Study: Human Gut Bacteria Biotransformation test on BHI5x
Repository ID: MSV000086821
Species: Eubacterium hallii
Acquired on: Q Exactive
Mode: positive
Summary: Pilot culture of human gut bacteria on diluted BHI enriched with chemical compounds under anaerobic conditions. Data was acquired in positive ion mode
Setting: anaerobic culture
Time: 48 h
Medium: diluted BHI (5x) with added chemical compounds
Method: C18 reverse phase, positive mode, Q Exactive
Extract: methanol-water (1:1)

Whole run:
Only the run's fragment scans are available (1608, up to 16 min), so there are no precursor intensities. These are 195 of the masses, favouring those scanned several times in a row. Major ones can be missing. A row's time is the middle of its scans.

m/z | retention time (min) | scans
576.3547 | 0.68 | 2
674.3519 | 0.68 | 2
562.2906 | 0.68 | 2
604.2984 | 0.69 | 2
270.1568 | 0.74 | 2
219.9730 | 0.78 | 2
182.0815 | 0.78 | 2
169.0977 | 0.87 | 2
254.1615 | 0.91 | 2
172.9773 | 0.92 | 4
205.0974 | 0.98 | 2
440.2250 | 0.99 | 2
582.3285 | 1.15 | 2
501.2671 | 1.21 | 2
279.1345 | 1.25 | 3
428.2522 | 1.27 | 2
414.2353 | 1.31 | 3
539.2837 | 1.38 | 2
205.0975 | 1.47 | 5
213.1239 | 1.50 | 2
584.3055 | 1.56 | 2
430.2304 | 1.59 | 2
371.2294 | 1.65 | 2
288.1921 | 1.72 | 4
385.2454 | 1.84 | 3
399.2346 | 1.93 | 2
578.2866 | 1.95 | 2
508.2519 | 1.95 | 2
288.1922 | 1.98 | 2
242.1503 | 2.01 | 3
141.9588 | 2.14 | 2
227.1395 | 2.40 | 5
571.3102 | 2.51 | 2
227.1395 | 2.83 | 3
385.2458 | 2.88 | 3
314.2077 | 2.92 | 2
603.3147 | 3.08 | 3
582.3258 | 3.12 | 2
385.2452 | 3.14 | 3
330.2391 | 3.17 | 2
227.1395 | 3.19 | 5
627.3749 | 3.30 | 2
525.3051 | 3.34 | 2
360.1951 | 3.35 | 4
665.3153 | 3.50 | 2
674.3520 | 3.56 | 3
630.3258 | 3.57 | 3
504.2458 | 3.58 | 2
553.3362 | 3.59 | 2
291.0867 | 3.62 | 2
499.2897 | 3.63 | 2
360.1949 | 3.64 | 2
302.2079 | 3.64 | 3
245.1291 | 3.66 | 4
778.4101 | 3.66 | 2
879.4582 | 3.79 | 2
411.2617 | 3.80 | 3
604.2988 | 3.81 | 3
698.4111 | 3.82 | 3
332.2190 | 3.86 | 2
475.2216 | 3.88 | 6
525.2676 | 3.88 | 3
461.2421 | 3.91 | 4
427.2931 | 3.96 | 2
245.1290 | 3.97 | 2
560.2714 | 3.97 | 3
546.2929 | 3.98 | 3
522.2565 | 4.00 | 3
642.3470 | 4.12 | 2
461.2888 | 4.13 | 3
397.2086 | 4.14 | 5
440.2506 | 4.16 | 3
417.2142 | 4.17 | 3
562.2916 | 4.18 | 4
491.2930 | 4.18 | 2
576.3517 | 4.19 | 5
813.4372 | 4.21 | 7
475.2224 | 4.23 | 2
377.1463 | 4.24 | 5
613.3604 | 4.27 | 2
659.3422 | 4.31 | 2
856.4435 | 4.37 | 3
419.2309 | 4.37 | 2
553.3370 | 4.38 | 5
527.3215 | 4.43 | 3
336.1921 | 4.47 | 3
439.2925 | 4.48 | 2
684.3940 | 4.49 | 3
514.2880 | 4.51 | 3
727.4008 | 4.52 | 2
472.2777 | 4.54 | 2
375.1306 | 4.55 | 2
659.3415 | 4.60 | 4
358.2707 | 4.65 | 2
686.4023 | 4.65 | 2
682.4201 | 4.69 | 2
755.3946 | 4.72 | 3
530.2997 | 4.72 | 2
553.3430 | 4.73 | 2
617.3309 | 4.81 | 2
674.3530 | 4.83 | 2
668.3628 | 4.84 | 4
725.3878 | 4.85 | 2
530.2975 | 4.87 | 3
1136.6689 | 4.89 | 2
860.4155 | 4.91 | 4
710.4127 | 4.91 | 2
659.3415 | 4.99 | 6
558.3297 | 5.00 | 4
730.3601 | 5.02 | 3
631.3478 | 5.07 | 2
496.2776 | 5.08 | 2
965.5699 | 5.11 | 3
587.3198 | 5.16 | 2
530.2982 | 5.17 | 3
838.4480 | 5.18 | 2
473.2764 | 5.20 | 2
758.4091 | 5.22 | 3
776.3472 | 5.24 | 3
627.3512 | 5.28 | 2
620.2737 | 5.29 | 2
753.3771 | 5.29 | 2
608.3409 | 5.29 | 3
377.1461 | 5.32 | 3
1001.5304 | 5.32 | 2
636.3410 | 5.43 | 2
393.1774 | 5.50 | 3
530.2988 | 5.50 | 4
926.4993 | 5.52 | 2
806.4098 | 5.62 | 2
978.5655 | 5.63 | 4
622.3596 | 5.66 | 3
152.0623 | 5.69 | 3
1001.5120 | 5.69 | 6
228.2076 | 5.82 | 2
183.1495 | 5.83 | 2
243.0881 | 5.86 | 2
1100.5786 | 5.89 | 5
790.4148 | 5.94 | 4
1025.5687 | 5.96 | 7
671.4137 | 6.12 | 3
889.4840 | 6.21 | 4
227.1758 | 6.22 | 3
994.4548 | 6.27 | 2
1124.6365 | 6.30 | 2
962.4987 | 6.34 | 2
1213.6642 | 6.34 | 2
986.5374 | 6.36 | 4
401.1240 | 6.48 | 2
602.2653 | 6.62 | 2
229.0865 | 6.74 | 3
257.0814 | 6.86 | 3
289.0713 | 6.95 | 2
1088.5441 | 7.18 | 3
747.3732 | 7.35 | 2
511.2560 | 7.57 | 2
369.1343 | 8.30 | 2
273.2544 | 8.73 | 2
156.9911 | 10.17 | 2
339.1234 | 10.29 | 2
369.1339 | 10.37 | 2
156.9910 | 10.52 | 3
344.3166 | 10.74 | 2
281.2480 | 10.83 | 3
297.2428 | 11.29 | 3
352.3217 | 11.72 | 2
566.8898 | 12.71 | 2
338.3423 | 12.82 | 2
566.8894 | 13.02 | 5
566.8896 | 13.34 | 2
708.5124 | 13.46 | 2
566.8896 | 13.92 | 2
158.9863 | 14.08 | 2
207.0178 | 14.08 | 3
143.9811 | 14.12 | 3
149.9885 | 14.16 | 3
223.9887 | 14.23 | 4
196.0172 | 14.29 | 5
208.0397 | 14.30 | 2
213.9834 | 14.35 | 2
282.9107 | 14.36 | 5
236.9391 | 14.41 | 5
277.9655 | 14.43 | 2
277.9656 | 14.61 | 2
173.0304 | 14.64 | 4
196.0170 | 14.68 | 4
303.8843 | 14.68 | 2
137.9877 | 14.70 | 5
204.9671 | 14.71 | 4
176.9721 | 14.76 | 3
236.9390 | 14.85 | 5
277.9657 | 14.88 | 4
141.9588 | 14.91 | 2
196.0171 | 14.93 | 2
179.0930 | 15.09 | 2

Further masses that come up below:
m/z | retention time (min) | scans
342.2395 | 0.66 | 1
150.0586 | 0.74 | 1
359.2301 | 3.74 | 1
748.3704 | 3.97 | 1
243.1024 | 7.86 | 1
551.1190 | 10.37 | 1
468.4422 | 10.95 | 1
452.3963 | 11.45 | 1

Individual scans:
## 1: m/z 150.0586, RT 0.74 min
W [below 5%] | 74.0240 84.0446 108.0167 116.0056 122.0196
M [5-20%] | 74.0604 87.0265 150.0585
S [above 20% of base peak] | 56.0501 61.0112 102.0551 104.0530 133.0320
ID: Methionine, C5H11NO2S, [M+H]+, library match (level 2). SMILES CSCCC(N)C(=O)O. Belongs to Carboxylic acids and derivatives.
Annotated peaks:
- 56.0501 = C3H6N+ loss of C2H6O2S
- 61.0112 = C2H5S+ loss of C3H7NO2
- 74.0240 = C2H4NO2+ loss of C3H8S
- 74.0604 = C3H8NO+ loss of C2H4OS
- 84.0446 = C4H6NO+
- 87.0265 = C4H7S+ loss of CH5NO2
- 102.0551 = C4H8NO2+ loss of CH4S
- 104.0530 = C4H10NS+ loss of CH2O2
- 133.0320 = C5H9O2S+ loss of NH3
- 150.0585 = C5H12NO2S+ precursor

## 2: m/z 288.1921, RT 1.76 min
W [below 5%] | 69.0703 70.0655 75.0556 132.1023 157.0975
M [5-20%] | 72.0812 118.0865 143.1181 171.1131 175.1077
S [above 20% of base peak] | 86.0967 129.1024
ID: Tentatively Ile-Gly-Val, CCC(C)C(N)C(=O)NCC(=O)NC(C(=O)O)C(C)C or a related isomer (C13H25N3O4, [M+H]+). Likely class: Polypeptides.
Annotated peaks:
- 69.0703 = C5H9+
- 72.0812 = C4H10N+
- 86.0967 = C5H12N+
- 118.0865 = C5H12NO2+ loss of C8H14N2O2
- 129.1024 = C6H13N2O+ loss of C7H13NO3
- 143.1181 = C7H15N2O+ loss of C6H11NO3
- 157.0975 = C7H13N2O2+ loss of C6H13NO2
- 171.1131 = C8H15N2O2+ loss of C5H11NO2
- 175.1077 = C7H15N2O3+ loss of C6H11NO

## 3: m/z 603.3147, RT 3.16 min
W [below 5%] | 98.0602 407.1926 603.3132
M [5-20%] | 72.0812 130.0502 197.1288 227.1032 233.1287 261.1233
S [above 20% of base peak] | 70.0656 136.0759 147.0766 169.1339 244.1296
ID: Likely CC(C)C(N)C(=O)N1CCCC1C(=O)NC(Cc1ccc(O)cc1)C(=O)N1CCCC1C(=O)NC(CCC(N)=O)C(=O)O or a close isomer (C29H42N6O8, [M+H]+). Likely class: Polypeptides.
Annotated peaks:
- 70.0656 = C4H8N+
- 72.0812 = C4H10N+
- 130.0502 = C5H8NO3+
- 136.0759 = C8H10NO+
- 147.0766 = C5H11N2O3+
- 169.1339 = C9H17N2O+
- 197.1288 = C10H17N2O2+
- 227.1032 = C10H15N2O4+
- 233.1287 = C13H17N2O2+
- 244.1296 = C10H18N3O4+
- 261.1233 = C14H17N2O3+
- 407.1926 = C19H27N4O6+ loss of C10H16N2O2
- 603.3132 = C29H43N6O8+ precursor

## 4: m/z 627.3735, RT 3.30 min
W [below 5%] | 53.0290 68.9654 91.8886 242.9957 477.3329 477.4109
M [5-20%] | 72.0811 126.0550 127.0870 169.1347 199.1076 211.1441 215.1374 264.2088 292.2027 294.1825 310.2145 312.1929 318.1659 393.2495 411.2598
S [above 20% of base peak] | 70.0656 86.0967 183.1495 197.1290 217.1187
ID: Tentatively CCC(C)C(NC(=O)C1CCCN1C(=O)C(N)C(C)C)C(=O)NC(C(=O)N1CCCC1C(=O)NC(C(=O)O)C(C)O)C(C)O or a related isomer (C29H50N6O9, [M+H]+). Likely class: Polypeptides.
Structure candidates for C29H50N6O9 [M+H]+, most likely first:
- CCC(C)C(NC(=O)C1CCCN1C(=O)C(N)C(C)C)C(=O)NC(C(=O)N1CCCC1C(=O)NC(C(=O)O)C(C)O)C(C)O 0.12
- CC(C)CC(NC(=O)C1CCCN1C(=O)C(N)C(C)C)C(=O)NC(C(=O)N1CCCC1C(=O)NC(C(=O)O)C(C)O)C(C)O (in silico) 0.03
- something else 0.85
Annotated peaks:
- 70.0656 = C4H8N+
- 72.0811 = C4H10N+
- 86.0967 = C5H12N+
- 126.0550 = C6H8NO2+
- 127.0870 = C6H11N2O+
- 169.1347 = C9H17N2O+
- 183.1495 = C10H19N2O+
- 197.1290 = C10H17N2O2+
- 199.1076 = C9H15N2O3+
- 211.1441 = C11H19N2O2+
- 217.1187 = C9H17N2O4+
- 292.2027 = C16H26N3O2+
- 294.1825 = C15H24N3O3+
- 312.1929 = C15H26N3O4+
- 318.1659 = C13H24N3O6+
- 477.3329 = C27H45N2O5+ loss of C2H6N4O4

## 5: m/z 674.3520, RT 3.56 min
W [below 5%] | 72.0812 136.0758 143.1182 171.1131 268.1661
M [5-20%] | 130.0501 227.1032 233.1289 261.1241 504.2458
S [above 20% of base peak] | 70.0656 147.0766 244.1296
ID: Tentatively CC(N)C(=O)NC(C(=O)N1CCCC1C(=O)NC(Cc1ccc(O)cc1)C(=O)N1CCCC1C(=O)NC(CCC(N)=O)C(=O)O)C(C)C or a related isomer (C32H47N7O9, [M+H]+). Likely class: Carboxylic acids and derivatives.
Structure candidates for C32H47N7O9 [M+H]+, most likely first:
- CC(N)C(=O)NC(C(=O)N1CCCC1C(=O)NC(Cc1ccc(O)cc1)C(=O)N1CCCC1C(=O)NC(CCC(N)=O)C(=O)O)C(C)C 0.47
- something else 0.53
Annotated peaks:
- 70.0656 = C4H8N+
- 130.0501 = C5H8NO3+
- 143.1182 = C7H15N2O+
- 147.0766 = C5H11N2O3+
- 227.1032 = C10H15N2O4+
- 233.1289 = C13H17N2O2+
- 244.1296 = C10H18N3O4+
- 261.1241 = C14H17N2O3+
- 504.2458 = C24H34N5O7+ loss of C8H14N2O2

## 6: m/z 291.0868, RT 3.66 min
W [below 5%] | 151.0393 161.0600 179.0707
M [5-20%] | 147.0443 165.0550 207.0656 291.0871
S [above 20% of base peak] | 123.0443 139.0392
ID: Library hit: epicatechin; C15H14O6; [M+H]+; c1c(C2Oc3cc(O)cc(O)c3CC2O)ccc(O)c1O. The isomer 3`,4,4`,5,7-Pentahydroxyflavan (Oc1cc(O)c2c(c1)OC(c1ccc(O)c(O)c1)CC2O) fits about as well. Belongs to Phenylpropanoids and polyketides > Flavonoids.
Annotated peaks:
- 123.0443 = C7H7O2+ loss of C8H8O4
- 139.0392 = C7H7O3+ loss of C8H8O3
- 147.0443 = C9H7O2+ loss of C6H8O4
- 151.0393 = C8H7O3+ loss of C7H8O3
- 161.0600 = C10H9O2+ loss of C5H6O4
- 165.0550 = C9H9O3+ loss of C6H6O3
- 179.0707 = C10H11O3+ loss of C5H4O3
- 207.0656 = C11H11O4+ loss of C4H4O2
- 291.0871 = C15H15O6+ precursor

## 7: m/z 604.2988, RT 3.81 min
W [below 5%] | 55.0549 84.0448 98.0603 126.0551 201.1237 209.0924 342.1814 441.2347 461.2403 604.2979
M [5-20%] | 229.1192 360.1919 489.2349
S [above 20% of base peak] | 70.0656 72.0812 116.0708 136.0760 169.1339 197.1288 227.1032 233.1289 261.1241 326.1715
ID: Tentatively beta-casochemotide-1, CC(C)C(NC(=O)C1CCCN1C(=O)C(N)Cc1ccc(O)cc1)C(=O)NC(CCC(=O)O)C(=O)N1CCCC1C(=O)O or a related isomer (C29H41N5O9, [M+H]+). Likely class: Polypeptides.
Annotated peaks:
- 70.0656 = C4H8N+
- 72.0812 = C4H10N+
- 116.0708 = C5H10NO2+
- 136.0760 = C8H10NO+
- 169.1339 = C9H17N2O+
- 197.1288 = C10H17N2O2+
- 209.0924 = C10H13N2O3+
- 227.1032 = C10H15N2O4+
- 229.1192 = C10H17N2O4+
- 233.1289 = C13H17N2O2+
- 261.1241 = C14H17N2O3+
- 326.1715 = C15H24N3O5+
- 342.1814 = C19H24N3O3+
- 360.1919 = C19H26N3O4+
- 489.2349 = C24H33N4O7+ loss of C5H9NO2
- 604.2979 = C29H42N5O9+ precursor

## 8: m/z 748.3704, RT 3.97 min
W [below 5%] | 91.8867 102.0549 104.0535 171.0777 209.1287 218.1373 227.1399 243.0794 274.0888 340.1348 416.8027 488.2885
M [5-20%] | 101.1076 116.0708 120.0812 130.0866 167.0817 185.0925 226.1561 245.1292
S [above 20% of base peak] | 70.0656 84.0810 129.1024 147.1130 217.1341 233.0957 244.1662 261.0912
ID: Likely CSCCC(NC(=O)C(N)CCC(=O)O)C(=O)N1CCCC1C(=O)NC(Cc1ccccc1)C(=O)N1CCCC1C(=O)NC(CCCCN)C(=O)O or a close isomer (C35H53N7O9S, [M+H]+). Likely class: Polypeptides.
Annotated peaks:
- 70.0656 = C4H8N+
- 84.0810 = C5H10N+
- 101.1076 = C5H13N2+
- 116.0708 = C5H10NO2+
- 120.0812 = C8H10N+
- 129.1024 = C6H13N2O+
- 130.0866 = C6H12NO2+
- 147.1130 = C6H15N2O2+
- 167.0817 = C8H11N2O2+
- 185.0925 = C8H13N2O3+
- 209.1287 = C11H17N2O2+
- 217.1341 = C13H17N2O+
- 226.1561 = C11H20N3O2+
- 244.1662 = C11H22N3O3+
- 245.1292 = C14H17N2O2+

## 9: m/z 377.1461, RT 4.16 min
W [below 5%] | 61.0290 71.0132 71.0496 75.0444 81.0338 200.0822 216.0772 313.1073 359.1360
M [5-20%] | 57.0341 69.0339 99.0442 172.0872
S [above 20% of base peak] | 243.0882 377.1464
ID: [M+H]+, C17H20N4O6, Cc1cc2nc3c(O)nc(=O)nc-3n(CC(O)C(O)C(O)CO)c2cc1C, Riboflavin [level 2]. Class: Organoheterocyclic compounds > Pteridines and derivatives.
Annotated peaks:
- 57.0341 = C3H5O+
- 61.0290 = C2H5O2+
- 69.0339 = C4H5O+
- 71.0132 = C3H3O2+
- 71.0496 = C4H7O+
- 75.0444 = C3H7O2+
- 81.0338 = C5H5O+
- 99.0442 = C5H7O2+
- 172.0872 = C10H10N3+
- 200.0822 = C11H10N3O+ loss of C6H11NO5
- 216.0772 = C11H10N3O2+ loss of C6H11NO4
- 243.0882 = C12H11N4O2+ from *n1c2nc(=O)nc(O)c-2nc2cc(C)c(C)cc21
- 359.1360 = C17H19N4O5+ loss of H2O
- 377.1464 = C17H21N4O6+ precursor

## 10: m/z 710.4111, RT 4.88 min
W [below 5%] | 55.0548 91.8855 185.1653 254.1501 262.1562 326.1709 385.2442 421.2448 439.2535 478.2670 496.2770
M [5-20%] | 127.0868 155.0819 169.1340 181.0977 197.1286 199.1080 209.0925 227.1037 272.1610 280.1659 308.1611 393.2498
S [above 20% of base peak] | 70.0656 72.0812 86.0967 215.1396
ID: Likely CC(C)CC(NC(=O)C(NC(=O)C1CCCN1C(=O)C(N)CCC(=O)O)C(C)C)C(=O)NCC(=O)N1CCCC1C(=O)NC(C(=O)O)C(C)C or a close isomer (C33H55N7O10, [M+H]+).
Annotated peaks:
- 70.0656 = C4H8N+
- 72.0812 = C4H10N+
- 86.0967 = C5H12N+
- 127.0868 = C6H11N2O+
- 155.0819 = C7H11N2O2+
- 169.1340 = C9H17N2O+
- 181.0977 = C9H13N2O2+
- 185.1653 = C10H21N2O+
- 197.1286 = C10H17N2O2+
- 199.1080 = C9H15N2O3+
- 209.0925 = C10H13N2O3+
- 215.1396 = C10H19N2O3+
- 272.1610 = C12H22N3O4+
- 280.1659 = C14H22N3O3+
- 308.1611 = C15H22N3O4+

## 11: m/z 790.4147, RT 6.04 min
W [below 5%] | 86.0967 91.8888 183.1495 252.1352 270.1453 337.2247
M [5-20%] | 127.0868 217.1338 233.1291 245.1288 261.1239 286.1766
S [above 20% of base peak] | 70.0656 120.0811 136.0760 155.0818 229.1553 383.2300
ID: Tentatively CCC(C)C(NC(=O)C1CCCN1C(=O)CNC(=O)C1CCCN1C(=O)C(Cc1ccccc1)NC(=O)C1CCCN1C(=O)C(N)Cc1ccc(O)cc1)C(=O)O or a related isomer (C41H55N7O9, [M+H]+).
Annotated peaks:
- 70.0656 = C4H8N+
- 120.0811 = C8H10N+
- 127.0868 = C6H11N2O+
- 136.0760 = C8H10NO+
- 155.0818 = C7H11N2O2+
- 183.1495 = C10H19N2O+
- 217.1338 = C13H17N2O+
- 229.1553 = C11H21N2O3+
- 233.1291 = C13H17N2O2+
- 245.1288 = C14H17N2O2+
- 261.1239 = C14H17N2O3+
- 286.1766 = C13H24N3O4+
- 383.2300 = C18H31N4O5+

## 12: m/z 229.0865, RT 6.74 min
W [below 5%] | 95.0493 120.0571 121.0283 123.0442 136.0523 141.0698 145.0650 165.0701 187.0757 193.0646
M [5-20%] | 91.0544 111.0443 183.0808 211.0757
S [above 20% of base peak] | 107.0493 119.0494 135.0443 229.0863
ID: Likely O=C1C=C(C=Cc2ccc(O)cc2)C=C(O)C1 (C14H12O3, [M+H]+). Likely class: Stilbenes.
Structure candidates for C14H12O3 [M+H]+, most likely first:
- O=C1C=C(C=Cc2ccc(O)cc2)C=C(O)C1 0.75
- something else 0.25
Annotated peaks:
- 91.0544 = C7H7+ benzyl/tropylium
- 107.0493 = C7H7O+ loss of C7H6O2
- 111.0443 = C6H7O2+ from *C1=CC(=O)CC(O)=C1
- 119.0494 = C8H7O+ from *C=Cc1ccc(O)cc1
- 135.0443 = C8H7O2+ from *C=CC1=CC(=O)CC(O)=C1
- 145.0650 = C10H9O+ loss of C4H4O2
- 165.0701 = C13H9+ loss of CH2O2 + H2O
- 183.0808 = C13H11O+ loss of CH2O2
- 211.0757 = C14H11O2+ loss of H2O
- 229.0863 = C14H13O3+ precursor

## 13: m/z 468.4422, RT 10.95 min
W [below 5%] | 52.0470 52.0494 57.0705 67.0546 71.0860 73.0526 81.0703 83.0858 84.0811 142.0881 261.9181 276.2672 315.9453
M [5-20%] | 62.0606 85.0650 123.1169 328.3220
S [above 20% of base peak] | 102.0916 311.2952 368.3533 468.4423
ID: Likely CCCCCCCCCCCCCCCCCC(=O)OCCN1C(C)(C)CC(O)CC1(C)C or a close isomer (C29H57NO3, [M+H]+). Likely class: Fatty Acyls.
Annotated peaks:
- 57.0705 = C4H9+
- 62.0606 = C2H8NO+
- 81.0703 = C6H9+
- 84.0811 = C5H10N+
- 85.0650 = C5H9O+
- 102.0916 = C5H12NO+
- 123.1169 = C9H15+
- 311.2952 = C20H39O2+ loss of C9H19NO
- 328.3220 = C20H42NO2+ loss of C9H16O
- 368.3533 = C23H46NO2+ loss of C6H12O
- 468.4423 = C29H58NO3+ precursor

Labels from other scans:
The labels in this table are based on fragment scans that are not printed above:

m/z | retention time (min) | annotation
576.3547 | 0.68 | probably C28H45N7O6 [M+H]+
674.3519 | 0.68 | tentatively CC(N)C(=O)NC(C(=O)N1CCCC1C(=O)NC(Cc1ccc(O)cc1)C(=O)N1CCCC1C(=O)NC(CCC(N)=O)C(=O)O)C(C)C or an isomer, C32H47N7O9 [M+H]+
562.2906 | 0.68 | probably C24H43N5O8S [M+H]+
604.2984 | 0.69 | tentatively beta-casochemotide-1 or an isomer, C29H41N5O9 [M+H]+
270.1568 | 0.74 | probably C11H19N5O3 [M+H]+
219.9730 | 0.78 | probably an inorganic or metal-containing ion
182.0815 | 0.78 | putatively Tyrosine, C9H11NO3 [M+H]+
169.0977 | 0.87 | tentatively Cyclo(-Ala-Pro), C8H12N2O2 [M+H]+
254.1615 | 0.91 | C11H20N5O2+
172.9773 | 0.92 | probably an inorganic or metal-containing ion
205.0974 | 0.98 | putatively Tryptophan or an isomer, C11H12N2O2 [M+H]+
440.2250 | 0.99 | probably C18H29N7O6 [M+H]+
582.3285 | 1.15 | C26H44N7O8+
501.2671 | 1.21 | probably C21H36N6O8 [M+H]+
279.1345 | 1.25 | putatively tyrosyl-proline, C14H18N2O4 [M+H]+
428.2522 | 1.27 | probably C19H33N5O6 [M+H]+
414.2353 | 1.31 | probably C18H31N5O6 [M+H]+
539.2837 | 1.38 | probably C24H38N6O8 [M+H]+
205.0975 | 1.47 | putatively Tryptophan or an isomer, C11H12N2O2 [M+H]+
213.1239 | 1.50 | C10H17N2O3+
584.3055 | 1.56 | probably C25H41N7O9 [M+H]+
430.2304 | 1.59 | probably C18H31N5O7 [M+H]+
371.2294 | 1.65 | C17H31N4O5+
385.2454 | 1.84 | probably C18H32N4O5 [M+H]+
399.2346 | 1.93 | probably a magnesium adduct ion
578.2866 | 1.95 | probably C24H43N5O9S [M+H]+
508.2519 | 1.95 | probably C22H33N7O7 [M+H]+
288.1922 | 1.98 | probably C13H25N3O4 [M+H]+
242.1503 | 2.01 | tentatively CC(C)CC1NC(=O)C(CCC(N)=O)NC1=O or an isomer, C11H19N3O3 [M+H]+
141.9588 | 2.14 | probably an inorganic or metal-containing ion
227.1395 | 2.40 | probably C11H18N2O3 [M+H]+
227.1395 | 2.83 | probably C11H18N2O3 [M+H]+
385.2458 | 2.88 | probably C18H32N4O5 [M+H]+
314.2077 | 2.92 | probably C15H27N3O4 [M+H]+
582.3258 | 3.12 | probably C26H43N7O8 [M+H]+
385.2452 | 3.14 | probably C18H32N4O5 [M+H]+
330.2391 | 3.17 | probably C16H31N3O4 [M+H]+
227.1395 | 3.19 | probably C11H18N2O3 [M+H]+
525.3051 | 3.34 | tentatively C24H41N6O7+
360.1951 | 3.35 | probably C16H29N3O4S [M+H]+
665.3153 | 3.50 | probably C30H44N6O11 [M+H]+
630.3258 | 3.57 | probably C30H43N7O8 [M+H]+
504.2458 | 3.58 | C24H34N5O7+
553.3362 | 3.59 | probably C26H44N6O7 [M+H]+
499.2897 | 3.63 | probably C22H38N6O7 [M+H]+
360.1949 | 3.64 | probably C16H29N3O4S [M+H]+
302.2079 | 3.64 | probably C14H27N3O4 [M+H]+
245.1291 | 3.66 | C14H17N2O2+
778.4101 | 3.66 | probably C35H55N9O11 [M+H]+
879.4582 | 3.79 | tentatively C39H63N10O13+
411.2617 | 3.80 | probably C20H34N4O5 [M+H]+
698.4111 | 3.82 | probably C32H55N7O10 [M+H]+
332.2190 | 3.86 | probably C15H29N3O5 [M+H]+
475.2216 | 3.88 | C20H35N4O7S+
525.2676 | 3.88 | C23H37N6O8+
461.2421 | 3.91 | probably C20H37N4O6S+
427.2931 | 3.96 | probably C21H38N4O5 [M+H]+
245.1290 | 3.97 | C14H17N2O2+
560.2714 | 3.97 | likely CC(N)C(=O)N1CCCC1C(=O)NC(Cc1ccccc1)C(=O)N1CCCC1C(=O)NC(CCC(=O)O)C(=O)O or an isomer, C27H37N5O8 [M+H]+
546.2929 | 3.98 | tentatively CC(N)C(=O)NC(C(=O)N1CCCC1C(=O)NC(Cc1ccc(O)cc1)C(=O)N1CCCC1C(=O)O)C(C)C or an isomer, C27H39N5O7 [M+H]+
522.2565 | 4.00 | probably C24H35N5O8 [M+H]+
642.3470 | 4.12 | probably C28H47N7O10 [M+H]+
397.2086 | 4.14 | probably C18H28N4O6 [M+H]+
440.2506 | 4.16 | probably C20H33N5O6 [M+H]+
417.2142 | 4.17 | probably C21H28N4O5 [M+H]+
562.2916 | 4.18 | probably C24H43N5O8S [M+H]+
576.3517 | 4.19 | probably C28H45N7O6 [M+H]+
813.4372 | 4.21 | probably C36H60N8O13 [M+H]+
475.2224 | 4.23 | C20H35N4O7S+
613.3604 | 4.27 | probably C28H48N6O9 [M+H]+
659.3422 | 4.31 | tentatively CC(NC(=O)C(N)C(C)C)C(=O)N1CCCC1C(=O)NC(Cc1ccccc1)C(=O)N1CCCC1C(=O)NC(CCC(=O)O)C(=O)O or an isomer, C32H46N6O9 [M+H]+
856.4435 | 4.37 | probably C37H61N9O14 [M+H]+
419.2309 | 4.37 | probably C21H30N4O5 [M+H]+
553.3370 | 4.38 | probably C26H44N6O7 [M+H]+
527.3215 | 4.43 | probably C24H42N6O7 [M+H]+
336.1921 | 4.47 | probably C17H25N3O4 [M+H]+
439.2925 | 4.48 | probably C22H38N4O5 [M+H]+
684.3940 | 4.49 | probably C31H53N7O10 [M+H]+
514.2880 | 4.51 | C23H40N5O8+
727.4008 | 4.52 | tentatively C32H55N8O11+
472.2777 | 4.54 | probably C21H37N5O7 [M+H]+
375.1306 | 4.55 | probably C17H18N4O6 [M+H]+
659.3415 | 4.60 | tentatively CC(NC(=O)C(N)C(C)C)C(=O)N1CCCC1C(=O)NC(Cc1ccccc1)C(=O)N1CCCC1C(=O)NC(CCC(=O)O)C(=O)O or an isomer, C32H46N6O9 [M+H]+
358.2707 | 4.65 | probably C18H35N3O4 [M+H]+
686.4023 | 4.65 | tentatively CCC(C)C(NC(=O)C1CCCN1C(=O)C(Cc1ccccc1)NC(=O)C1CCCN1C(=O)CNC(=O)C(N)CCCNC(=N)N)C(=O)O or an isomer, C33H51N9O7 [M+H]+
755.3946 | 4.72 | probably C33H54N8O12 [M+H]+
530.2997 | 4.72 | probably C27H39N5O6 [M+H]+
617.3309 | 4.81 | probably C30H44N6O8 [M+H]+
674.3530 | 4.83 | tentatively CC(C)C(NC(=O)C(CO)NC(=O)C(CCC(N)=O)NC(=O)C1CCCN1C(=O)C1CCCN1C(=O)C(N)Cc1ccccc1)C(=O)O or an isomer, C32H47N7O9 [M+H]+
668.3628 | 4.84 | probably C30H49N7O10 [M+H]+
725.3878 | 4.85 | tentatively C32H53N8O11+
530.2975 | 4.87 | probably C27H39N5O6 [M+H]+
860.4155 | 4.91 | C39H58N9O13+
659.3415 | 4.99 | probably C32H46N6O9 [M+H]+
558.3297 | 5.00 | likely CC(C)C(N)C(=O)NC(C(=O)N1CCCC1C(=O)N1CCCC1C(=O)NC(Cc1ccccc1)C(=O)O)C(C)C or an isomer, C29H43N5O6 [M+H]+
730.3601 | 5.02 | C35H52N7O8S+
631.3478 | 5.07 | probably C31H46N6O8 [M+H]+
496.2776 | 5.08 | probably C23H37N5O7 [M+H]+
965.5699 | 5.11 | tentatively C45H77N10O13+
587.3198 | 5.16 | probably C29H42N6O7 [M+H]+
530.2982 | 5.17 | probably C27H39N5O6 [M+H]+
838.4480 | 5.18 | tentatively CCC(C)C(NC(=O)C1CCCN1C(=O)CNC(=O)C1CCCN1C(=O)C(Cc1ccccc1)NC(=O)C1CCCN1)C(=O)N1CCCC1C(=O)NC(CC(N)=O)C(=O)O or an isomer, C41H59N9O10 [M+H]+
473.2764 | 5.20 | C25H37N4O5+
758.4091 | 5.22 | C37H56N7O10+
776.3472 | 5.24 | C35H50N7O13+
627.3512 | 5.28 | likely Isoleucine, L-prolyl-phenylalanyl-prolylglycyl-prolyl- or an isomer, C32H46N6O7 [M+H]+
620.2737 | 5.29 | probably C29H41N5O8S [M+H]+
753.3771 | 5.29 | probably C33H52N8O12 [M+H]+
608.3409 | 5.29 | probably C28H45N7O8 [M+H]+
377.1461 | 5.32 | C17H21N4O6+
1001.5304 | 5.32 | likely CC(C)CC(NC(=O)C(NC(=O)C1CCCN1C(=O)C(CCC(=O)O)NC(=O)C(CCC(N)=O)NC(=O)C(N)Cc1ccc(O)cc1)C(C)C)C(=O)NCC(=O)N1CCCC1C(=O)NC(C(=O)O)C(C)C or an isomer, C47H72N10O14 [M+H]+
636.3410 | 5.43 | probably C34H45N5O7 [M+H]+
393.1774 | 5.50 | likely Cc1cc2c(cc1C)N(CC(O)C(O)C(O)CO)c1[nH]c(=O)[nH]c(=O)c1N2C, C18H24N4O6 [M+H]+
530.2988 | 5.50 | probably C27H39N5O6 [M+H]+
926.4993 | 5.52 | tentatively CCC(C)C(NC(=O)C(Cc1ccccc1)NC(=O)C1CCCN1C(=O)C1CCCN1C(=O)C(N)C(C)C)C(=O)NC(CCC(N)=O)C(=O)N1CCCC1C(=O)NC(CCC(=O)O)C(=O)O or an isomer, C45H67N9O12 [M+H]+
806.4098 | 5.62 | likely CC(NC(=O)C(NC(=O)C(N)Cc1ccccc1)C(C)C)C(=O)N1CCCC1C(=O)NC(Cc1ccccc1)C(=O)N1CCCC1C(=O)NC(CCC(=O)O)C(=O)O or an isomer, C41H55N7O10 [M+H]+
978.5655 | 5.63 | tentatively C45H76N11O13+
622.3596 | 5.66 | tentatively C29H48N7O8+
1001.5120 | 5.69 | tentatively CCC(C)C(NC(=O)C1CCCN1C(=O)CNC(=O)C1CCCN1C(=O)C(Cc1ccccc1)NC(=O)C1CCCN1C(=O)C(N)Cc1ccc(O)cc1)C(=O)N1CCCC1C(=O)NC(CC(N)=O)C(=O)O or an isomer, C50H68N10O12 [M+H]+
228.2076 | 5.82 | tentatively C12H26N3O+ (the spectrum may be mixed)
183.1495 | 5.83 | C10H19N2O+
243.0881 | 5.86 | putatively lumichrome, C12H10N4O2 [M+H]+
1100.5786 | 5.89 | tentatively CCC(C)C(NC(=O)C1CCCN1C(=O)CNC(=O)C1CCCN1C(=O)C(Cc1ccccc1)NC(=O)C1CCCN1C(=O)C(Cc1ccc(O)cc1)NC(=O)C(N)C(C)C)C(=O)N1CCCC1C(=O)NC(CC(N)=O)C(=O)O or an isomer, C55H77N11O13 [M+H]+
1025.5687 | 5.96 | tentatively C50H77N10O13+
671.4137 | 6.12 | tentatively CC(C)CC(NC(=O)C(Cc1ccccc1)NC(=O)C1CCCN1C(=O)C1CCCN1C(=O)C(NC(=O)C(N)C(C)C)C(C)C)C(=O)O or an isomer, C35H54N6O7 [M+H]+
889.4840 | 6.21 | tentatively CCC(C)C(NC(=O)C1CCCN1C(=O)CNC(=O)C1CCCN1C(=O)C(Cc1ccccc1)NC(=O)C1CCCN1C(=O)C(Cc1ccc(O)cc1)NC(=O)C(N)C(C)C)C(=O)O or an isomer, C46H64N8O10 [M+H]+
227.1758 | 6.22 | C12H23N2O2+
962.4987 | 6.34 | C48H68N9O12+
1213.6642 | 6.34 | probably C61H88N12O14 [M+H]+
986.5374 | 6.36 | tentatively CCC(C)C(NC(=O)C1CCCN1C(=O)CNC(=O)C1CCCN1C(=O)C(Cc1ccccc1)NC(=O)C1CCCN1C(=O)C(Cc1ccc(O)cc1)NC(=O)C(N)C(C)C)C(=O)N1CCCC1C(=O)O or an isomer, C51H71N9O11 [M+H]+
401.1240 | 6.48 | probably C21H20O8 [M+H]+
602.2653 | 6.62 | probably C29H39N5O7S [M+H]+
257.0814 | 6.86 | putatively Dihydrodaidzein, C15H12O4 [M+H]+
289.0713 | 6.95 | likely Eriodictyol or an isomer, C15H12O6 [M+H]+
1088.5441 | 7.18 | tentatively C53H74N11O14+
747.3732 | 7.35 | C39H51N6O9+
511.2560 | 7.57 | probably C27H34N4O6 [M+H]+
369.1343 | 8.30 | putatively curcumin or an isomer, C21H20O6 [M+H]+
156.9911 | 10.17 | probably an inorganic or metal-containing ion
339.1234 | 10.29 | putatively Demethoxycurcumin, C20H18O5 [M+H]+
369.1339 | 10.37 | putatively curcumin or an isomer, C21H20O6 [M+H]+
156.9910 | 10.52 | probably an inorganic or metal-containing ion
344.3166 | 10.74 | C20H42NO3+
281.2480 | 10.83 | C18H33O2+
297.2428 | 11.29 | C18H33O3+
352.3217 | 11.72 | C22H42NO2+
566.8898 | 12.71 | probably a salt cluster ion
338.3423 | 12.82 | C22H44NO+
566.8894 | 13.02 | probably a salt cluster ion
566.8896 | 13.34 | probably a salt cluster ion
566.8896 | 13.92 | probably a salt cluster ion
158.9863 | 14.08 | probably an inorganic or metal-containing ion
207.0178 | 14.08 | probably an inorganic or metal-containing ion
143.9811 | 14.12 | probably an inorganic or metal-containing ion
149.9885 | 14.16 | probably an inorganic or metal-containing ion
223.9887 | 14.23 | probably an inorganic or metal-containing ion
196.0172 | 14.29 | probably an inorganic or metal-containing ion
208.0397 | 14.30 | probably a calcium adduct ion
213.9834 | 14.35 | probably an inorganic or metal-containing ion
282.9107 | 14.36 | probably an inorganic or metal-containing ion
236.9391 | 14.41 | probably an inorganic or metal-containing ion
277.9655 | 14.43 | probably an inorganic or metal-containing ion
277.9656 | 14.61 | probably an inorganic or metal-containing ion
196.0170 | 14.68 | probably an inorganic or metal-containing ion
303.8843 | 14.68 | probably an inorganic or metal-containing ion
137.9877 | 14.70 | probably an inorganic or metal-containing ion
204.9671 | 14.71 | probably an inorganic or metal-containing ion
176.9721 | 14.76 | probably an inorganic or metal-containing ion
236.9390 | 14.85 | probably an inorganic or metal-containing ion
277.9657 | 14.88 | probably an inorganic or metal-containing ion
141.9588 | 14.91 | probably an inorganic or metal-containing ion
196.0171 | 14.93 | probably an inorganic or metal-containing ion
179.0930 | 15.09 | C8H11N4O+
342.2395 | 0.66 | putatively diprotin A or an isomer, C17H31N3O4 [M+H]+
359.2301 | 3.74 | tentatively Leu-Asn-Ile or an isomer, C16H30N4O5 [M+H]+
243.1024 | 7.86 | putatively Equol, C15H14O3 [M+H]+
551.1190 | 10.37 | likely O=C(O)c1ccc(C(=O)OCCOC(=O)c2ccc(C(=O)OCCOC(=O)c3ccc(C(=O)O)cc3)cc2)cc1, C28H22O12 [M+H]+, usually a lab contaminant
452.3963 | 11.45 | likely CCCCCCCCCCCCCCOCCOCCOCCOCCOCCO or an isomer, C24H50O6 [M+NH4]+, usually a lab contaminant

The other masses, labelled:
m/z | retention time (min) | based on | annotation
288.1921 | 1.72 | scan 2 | tentatively Ile-Gly-Val or an isomer, C13H25N3O4 [M+H]+
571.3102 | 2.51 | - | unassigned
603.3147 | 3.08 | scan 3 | likely CC(C)C(N)C(=O)N1CCCC1C(=O)NC(Cc1ccc(O)cc1)C(=O)N1CCCC1C(=O)NC(CCC(N)=O)C(=O)O or an isomer, C29H42N6O8 [M+H]+
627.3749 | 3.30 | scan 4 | tentatively CCC(C)C(NC(=O)C1CCCN1C(=O)C(N)C(C)C)C(=O)NC(C(=O)N1CCCC1C(=O)NC(C(=O)O)C(C)O)C(C)O or an isomer, C29H50N6O9 [M+H]+
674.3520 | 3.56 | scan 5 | tentatively CC(N)C(=O)NC(C(=O)N1CCCC1C(=O)NC(Cc1ccc(O)cc1)C(=O)N1CCCC1C(=O)NC(CCC(N)=O)C(=O)O)C(C)C or an isomer, C32H47N7O9 [M+H]+
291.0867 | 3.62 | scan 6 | putatively epicatechin or an isomer, C15H14O6 [M+H]+
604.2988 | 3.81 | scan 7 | tentatively beta-casochemotide-1 or an isomer, C29H41N5O9 [M+H]+
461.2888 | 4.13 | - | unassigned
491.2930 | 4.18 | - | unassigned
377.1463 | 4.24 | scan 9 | putatively Riboflavin, C17H20N4O6 [M+H]+
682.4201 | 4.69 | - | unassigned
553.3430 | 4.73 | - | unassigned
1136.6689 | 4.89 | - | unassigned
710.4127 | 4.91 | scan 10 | likely CC(C)CC(NC(=O)C(NC(=O)C1CCCN1C(=O)C(N)CCC(=O)O)C(C)C)C(=O)NCC(=O)N1CCCC1C(=O)NC(C(=O)O)C(C)C or an isomer, C33H55N7O10 [M+H]+
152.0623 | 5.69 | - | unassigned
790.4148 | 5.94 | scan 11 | tentatively CCC(C)C(NC(=O)C1CCCN1C(=O)CNC(=O)C1CCCN1C(=O)C(Cc1ccccc1)NC(=O)C1CCCN1C(=O)C(N)Cc1ccc(O)cc1)C(=O)O or an isomer, C41H55N7O9 [M+H]+
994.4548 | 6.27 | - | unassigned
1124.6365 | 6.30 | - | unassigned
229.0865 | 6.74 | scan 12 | likely O=C1C=C(C=Cc2ccc(O)cc2)C=C(O)C1, C14H12O3 [M+H]+
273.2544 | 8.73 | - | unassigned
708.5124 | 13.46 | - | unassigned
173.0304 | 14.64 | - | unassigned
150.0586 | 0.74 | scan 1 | putatively Methionine, C5H11NO2S [M+H]+
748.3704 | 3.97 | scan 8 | likely CSCCC(NC(=O)C(N)CCC(=O)O)C(=O)N1CCCC1C(=O)NC(Cc1ccccc1)C(=O)N1CCCC1C(=O)NC(CCCCN)C(=O)O or an isomer, C35H53N7O9S [M+H]+
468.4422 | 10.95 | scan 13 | likely CCCCCCCCCCCCCCCCCC(=O)OCCN1C(C)(C)CC(O)CC1(C)C or an isomer, C29H57NO3 [M+H]+, usually a lab contaminant

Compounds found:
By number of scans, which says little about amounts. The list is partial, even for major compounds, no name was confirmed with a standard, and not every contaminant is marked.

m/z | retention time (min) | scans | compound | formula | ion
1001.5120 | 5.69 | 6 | tentatively CCC(C)C(NC(=O)C1CCCN1C(=O)CNC(=O)C1CCCN1C(=O)C(Cc1ccccc1)NC(=O)C1CCCN1C(=O)C(N)Cc1ccc(O)cc1)C(=O)N1CCCC1C(=O)NC(CC(N)=O)C(=O)O or an isomer | C50H68N10O12 | [M+H]+
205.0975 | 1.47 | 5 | putatively Tryptophan or an isomer | C11H12N2O2 | [M+H]+
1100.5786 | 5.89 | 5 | tentatively CCC(C)C(NC(=O)C1CCCN1C(=O)CNC(=O)C1CCCN1C(=O)C(Cc1ccccc1)NC(=O)C1CCCN1C(=O)C(Cc1ccc(O)cc1)NC(=O)C(N)C(C)C)C(=O)N1CCCC1C(=O)NC(CC(N)=O)C(=O)O or an isomer | C55H77N11O13 | [M+H]+
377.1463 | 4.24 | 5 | putatively Riboflavin | C17H20N4O6 | [M+H]+
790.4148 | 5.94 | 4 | tentatively CCC(C)C(NC(=O)C1CCCN1C(=O)CNC(=O)C1CCCN1C(=O)C(Cc1ccccc1)NC(=O)C1CCCN1C(=O)C(N)Cc1ccc(O)cc1)C(=O)O or an isomer | C41H55N7O9 | [M+H]+
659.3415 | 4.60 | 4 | tentatively CC(NC(=O)C(N)C(C)C)C(=O)N1CCCC1C(=O)NC(Cc1ccccc1)C(=O)N1CCCC1C(=O)NC(CCC(=O)O)C(=O)O or an isomer | C32H46N6O9 | [M+H]+
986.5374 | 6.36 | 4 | tentatively CCC(C)C(NC(=O)C1CCCN1C(=O)CNC(=O)C1CCCN1C(=O)C(Cc1ccccc1)NC(=O)C1CCCN1C(=O)C(Cc1ccc(O)cc1)NC(=O)C(N)C(C)C)C(=O)N1CCCC1C(=O)O or an isomer | C51H71N9O11 | [M+H]+
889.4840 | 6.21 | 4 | tentatively CCC(C)C(NC(=O)C1CCCN1C(=O)CNC(=O)C1CCCN1C(=O)C(Cc1ccccc1)NC(=O)C1CCCN1C(=O)C(Cc1ccc(O)cc1)NC(=O)C(N)C(C)C)C(=O)O or an isomer | C46H64N8O10 | [M+H]+
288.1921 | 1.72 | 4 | tentatively Ile-Gly-Val or an isomer | C13H25N3O4 | [M+H]+
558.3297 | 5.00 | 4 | likely CC(C)C(N)C(=O)NC(C(=O)N1CCCC1C(=O)N1CCCC1C(=O)NC(Cc1ccccc1)C(=O)O)C(C)C or an isomer | C29H43N5O6 | [M+H]+
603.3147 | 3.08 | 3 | likely CC(C)C(N)C(=O)N1CCCC1C(=O)NC(Cc1ccc(O)cc1)C(=O)N1CCCC1C(=O)NC(CCC(N)=O)C(=O)O or an isomer | C29H42N6O8 | [M+H]+
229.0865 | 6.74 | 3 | likely O=C1C=C(C=Cc2ccc(O)cc2)C=C(O)C1 | C14H12O3 | [M+H]+
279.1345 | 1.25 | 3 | putatively tyrosyl-proline | C14H18N2O4 | [M+H]+
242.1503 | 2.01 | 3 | tentatively CC(C)CC1NC(=O)C(CCC(N)=O)NC1=O or an isomer | C11H19N3O3 | [M+H]+
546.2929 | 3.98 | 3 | tentatively CC(N)C(=O)NC(C(=O)N1CCCC1C(=O)NC(Cc1ccc(O)cc1)C(=O)N1CCCC1C(=O)O)C(C)C or an isomer | C27H39N5O7 | [M+H]+
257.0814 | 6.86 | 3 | putatively Dihydrodaidzein | C15H12O4 | [M+H]+
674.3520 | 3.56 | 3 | tentatively CC(N)C(=O)NC(C(=O)N1CCCC1C(=O)NC(Cc1ccc(O)cc1)C(=O)N1CCCC1C(=O)NC(CCC(N)=O)C(=O)O)C(C)C or an isomer | C32H47N7O9 | [M+H]+
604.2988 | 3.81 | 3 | tentatively beta-casochemotide-1 or an isomer | C29H41N5O9 | [M+H]+
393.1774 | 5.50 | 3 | likely Cc1cc2c(cc1C)N(CC(O)C(O)C(O)CO)c1[nH]c(=O)[nH]c(=O)c1N2C | C18H24N4O6 | [M+H]+
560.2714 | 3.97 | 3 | likely CC(N)C(=O)N1CCCC1C(=O)NC(Cc1ccccc1)C(=O)N1CCCC1C(=O)NC(CCC(=O)O)C(=O)O or an isomer | C27H37N5O8 | [M+H]+
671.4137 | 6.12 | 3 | tentatively CC(C)CC(NC(=O)C(Cc1ccccc1)NC(=O)C1CCCN1C(=O)C1CCCN1C(=O)C(NC(=O)C(N)C(C)C)C(C)C)C(=O)O or an isomer | C35H54N6O7 | [M+H]+
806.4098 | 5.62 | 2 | likely CC(NC(=O)C(NC(=O)C(N)Cc1ccccc1)C(C)C)C(=O)N1CCCC1C(=O)NC(Cc1ccccc1)C(=O)N1CCCC1C(=O)NC(CCC(=O)O)C(=O)O or an isomer | C41H55N7O10 | [M+H]+
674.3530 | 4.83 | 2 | tentatively CC(C)C(NC(=O)C(CO)NC(=O)C(CCC(N)=O)NC(=O)C1CCCN1C(=O)C1CCCN1C(=O)C(N)Cc1ccccc1)C(=O)O or an isomer | C32H47N7O9 | [M+H]+
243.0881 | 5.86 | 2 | putatively lumichrome | C12H10N4O2 | [M+H]+
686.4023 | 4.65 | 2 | tentatively CCC(C)C(NC(=O)C1CCCN1C(=O)C(Cc1ccccc1)NC(=O)C1CCCN1C(=O)CNC(=O)C(N)CCCNC(=N)N)C(=O)O or an isomer | C33H51N9O7 | [M+H]+
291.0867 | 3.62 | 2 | putatively epicatechin or an isomer | C15H14O6 | [M+H]+
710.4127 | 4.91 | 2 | likely CC(C)CC(NC(=O)C(NC(=O)C1CCCN1C(=O)C(N)CCC(=O)O)C(C)C)C(=O)NCC(=O)N1CCCC1C(=O)NC(C(=O)O)C(C)C or an isomer | C33H55N7O10 | [M+H]+
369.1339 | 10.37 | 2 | putatively curcumin or an isomer | C21H20O6 | [M+H]+
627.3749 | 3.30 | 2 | tentatively CCC(C)C(NC(=O)C1CCCN1C(=O)C(N)C(C)C)C(=O)NC(C(=O)N1CCCC1C(=O)NC(C(=O)O)C(C)O)C(C)O or an isomer | C29H50N6O9 | [M+H]+
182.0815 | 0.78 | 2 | putatively Tyrosine | C9H11NO3 | [M+H]+
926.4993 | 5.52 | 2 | tentatively CCC(C)C(NC(=O)C(Cc1ccccc1)NC(=O)C1CCCN1C(=O)C1CCCN1C(=O)C(N)C(C)C)C(=O)NC(CCC(N)=O)C(=O)N1CCCC1C(=O)NC(CCC(=O)O)C(=O)O or an isomer | C45H67N9O12 | [M+H]+
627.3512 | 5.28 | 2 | likely Isoleucine, L-prolyl-phenylalanyl-prolylglycyl-prolyl- or an isomer | C32H46N6O7 | [M+H]+
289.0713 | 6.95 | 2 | likely Eriodictyol or an isomer | C15H12O6 | [M+H]+
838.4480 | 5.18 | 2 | tentatively CCC(C)C(NC(=O)C1CCCN1C(=O)CNC(=O)C1CCCN1C(=O)C(Cc1ccccc1)NC(=O)C1CCCN1)C(=O)N1CCCC1C(=O)NC(CC(N)=O)C(=O)O or an isomer | C41H59N9O10 | [M+H]+
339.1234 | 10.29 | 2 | putatively Demethoxycurcumin | C20H18O5 | [M+H]+
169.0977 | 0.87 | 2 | tentatively Cyclo(-Ala-Pro) | C8H12N2O2 | [M+H]+
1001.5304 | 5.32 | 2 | likely CC(C)CC(NC(=O)C(NC(=O)C1CCCN1C(=O)C(CCC(=O)O)NC(=O)C(CCC(N)=O)NC(=O)C(N)Cc1ccc(O)cc1)C(C)C)C(=O)NCC(=O)N1CCCC1C(=O)NC(C(=O)O)C(C)C or an isomer | C47H72N10O14 | [M+H]+
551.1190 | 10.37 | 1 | likely O=C(O)c1ccc(C(=O)OCCOC(=O)c2ccc(C(=O)OCCOC(=O)c3ccc(C(=O)O)cc3)cc2)cc1, usually a lab contaminant | C28H22O12 | [M+H]+
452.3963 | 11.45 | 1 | likely CCCCCCCCCCCCCCOCCOCCOCCOCCOCCO or an isomer, usually a lab contaminant | C24H50O6 | [M+NH4]+
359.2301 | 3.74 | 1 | tentatively Leu-Asn-Ile or an isomer | C16H30N4O5 | [M+H]+
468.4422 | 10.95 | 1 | likely CCCCCCCCCCCCCCCCCC(=O)OCCN1C(C)(C)CC(O)CC1(C)C or an isomer, usually a lab contaminant | C29H57NO3 | [M+H]+
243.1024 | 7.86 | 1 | putatively Equol | C15H14O3 | [M+H]+
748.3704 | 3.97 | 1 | likely CSCCC(NC(=O)C(N)CCC(=O)O)C(=O)N1CCCC1C(=O)NC(Cc1ccccc1)C(=O)N1CCCC1C(=O)NC(CCCCN)C(=O)O or an isomer | C35H53N7O9S | [M+H]+
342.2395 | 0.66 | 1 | putatively diprotin A or an isomer | C17H31N3O4 | [M+H]+
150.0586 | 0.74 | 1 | putatively Methionine | C5H11NO2S | [M+H]+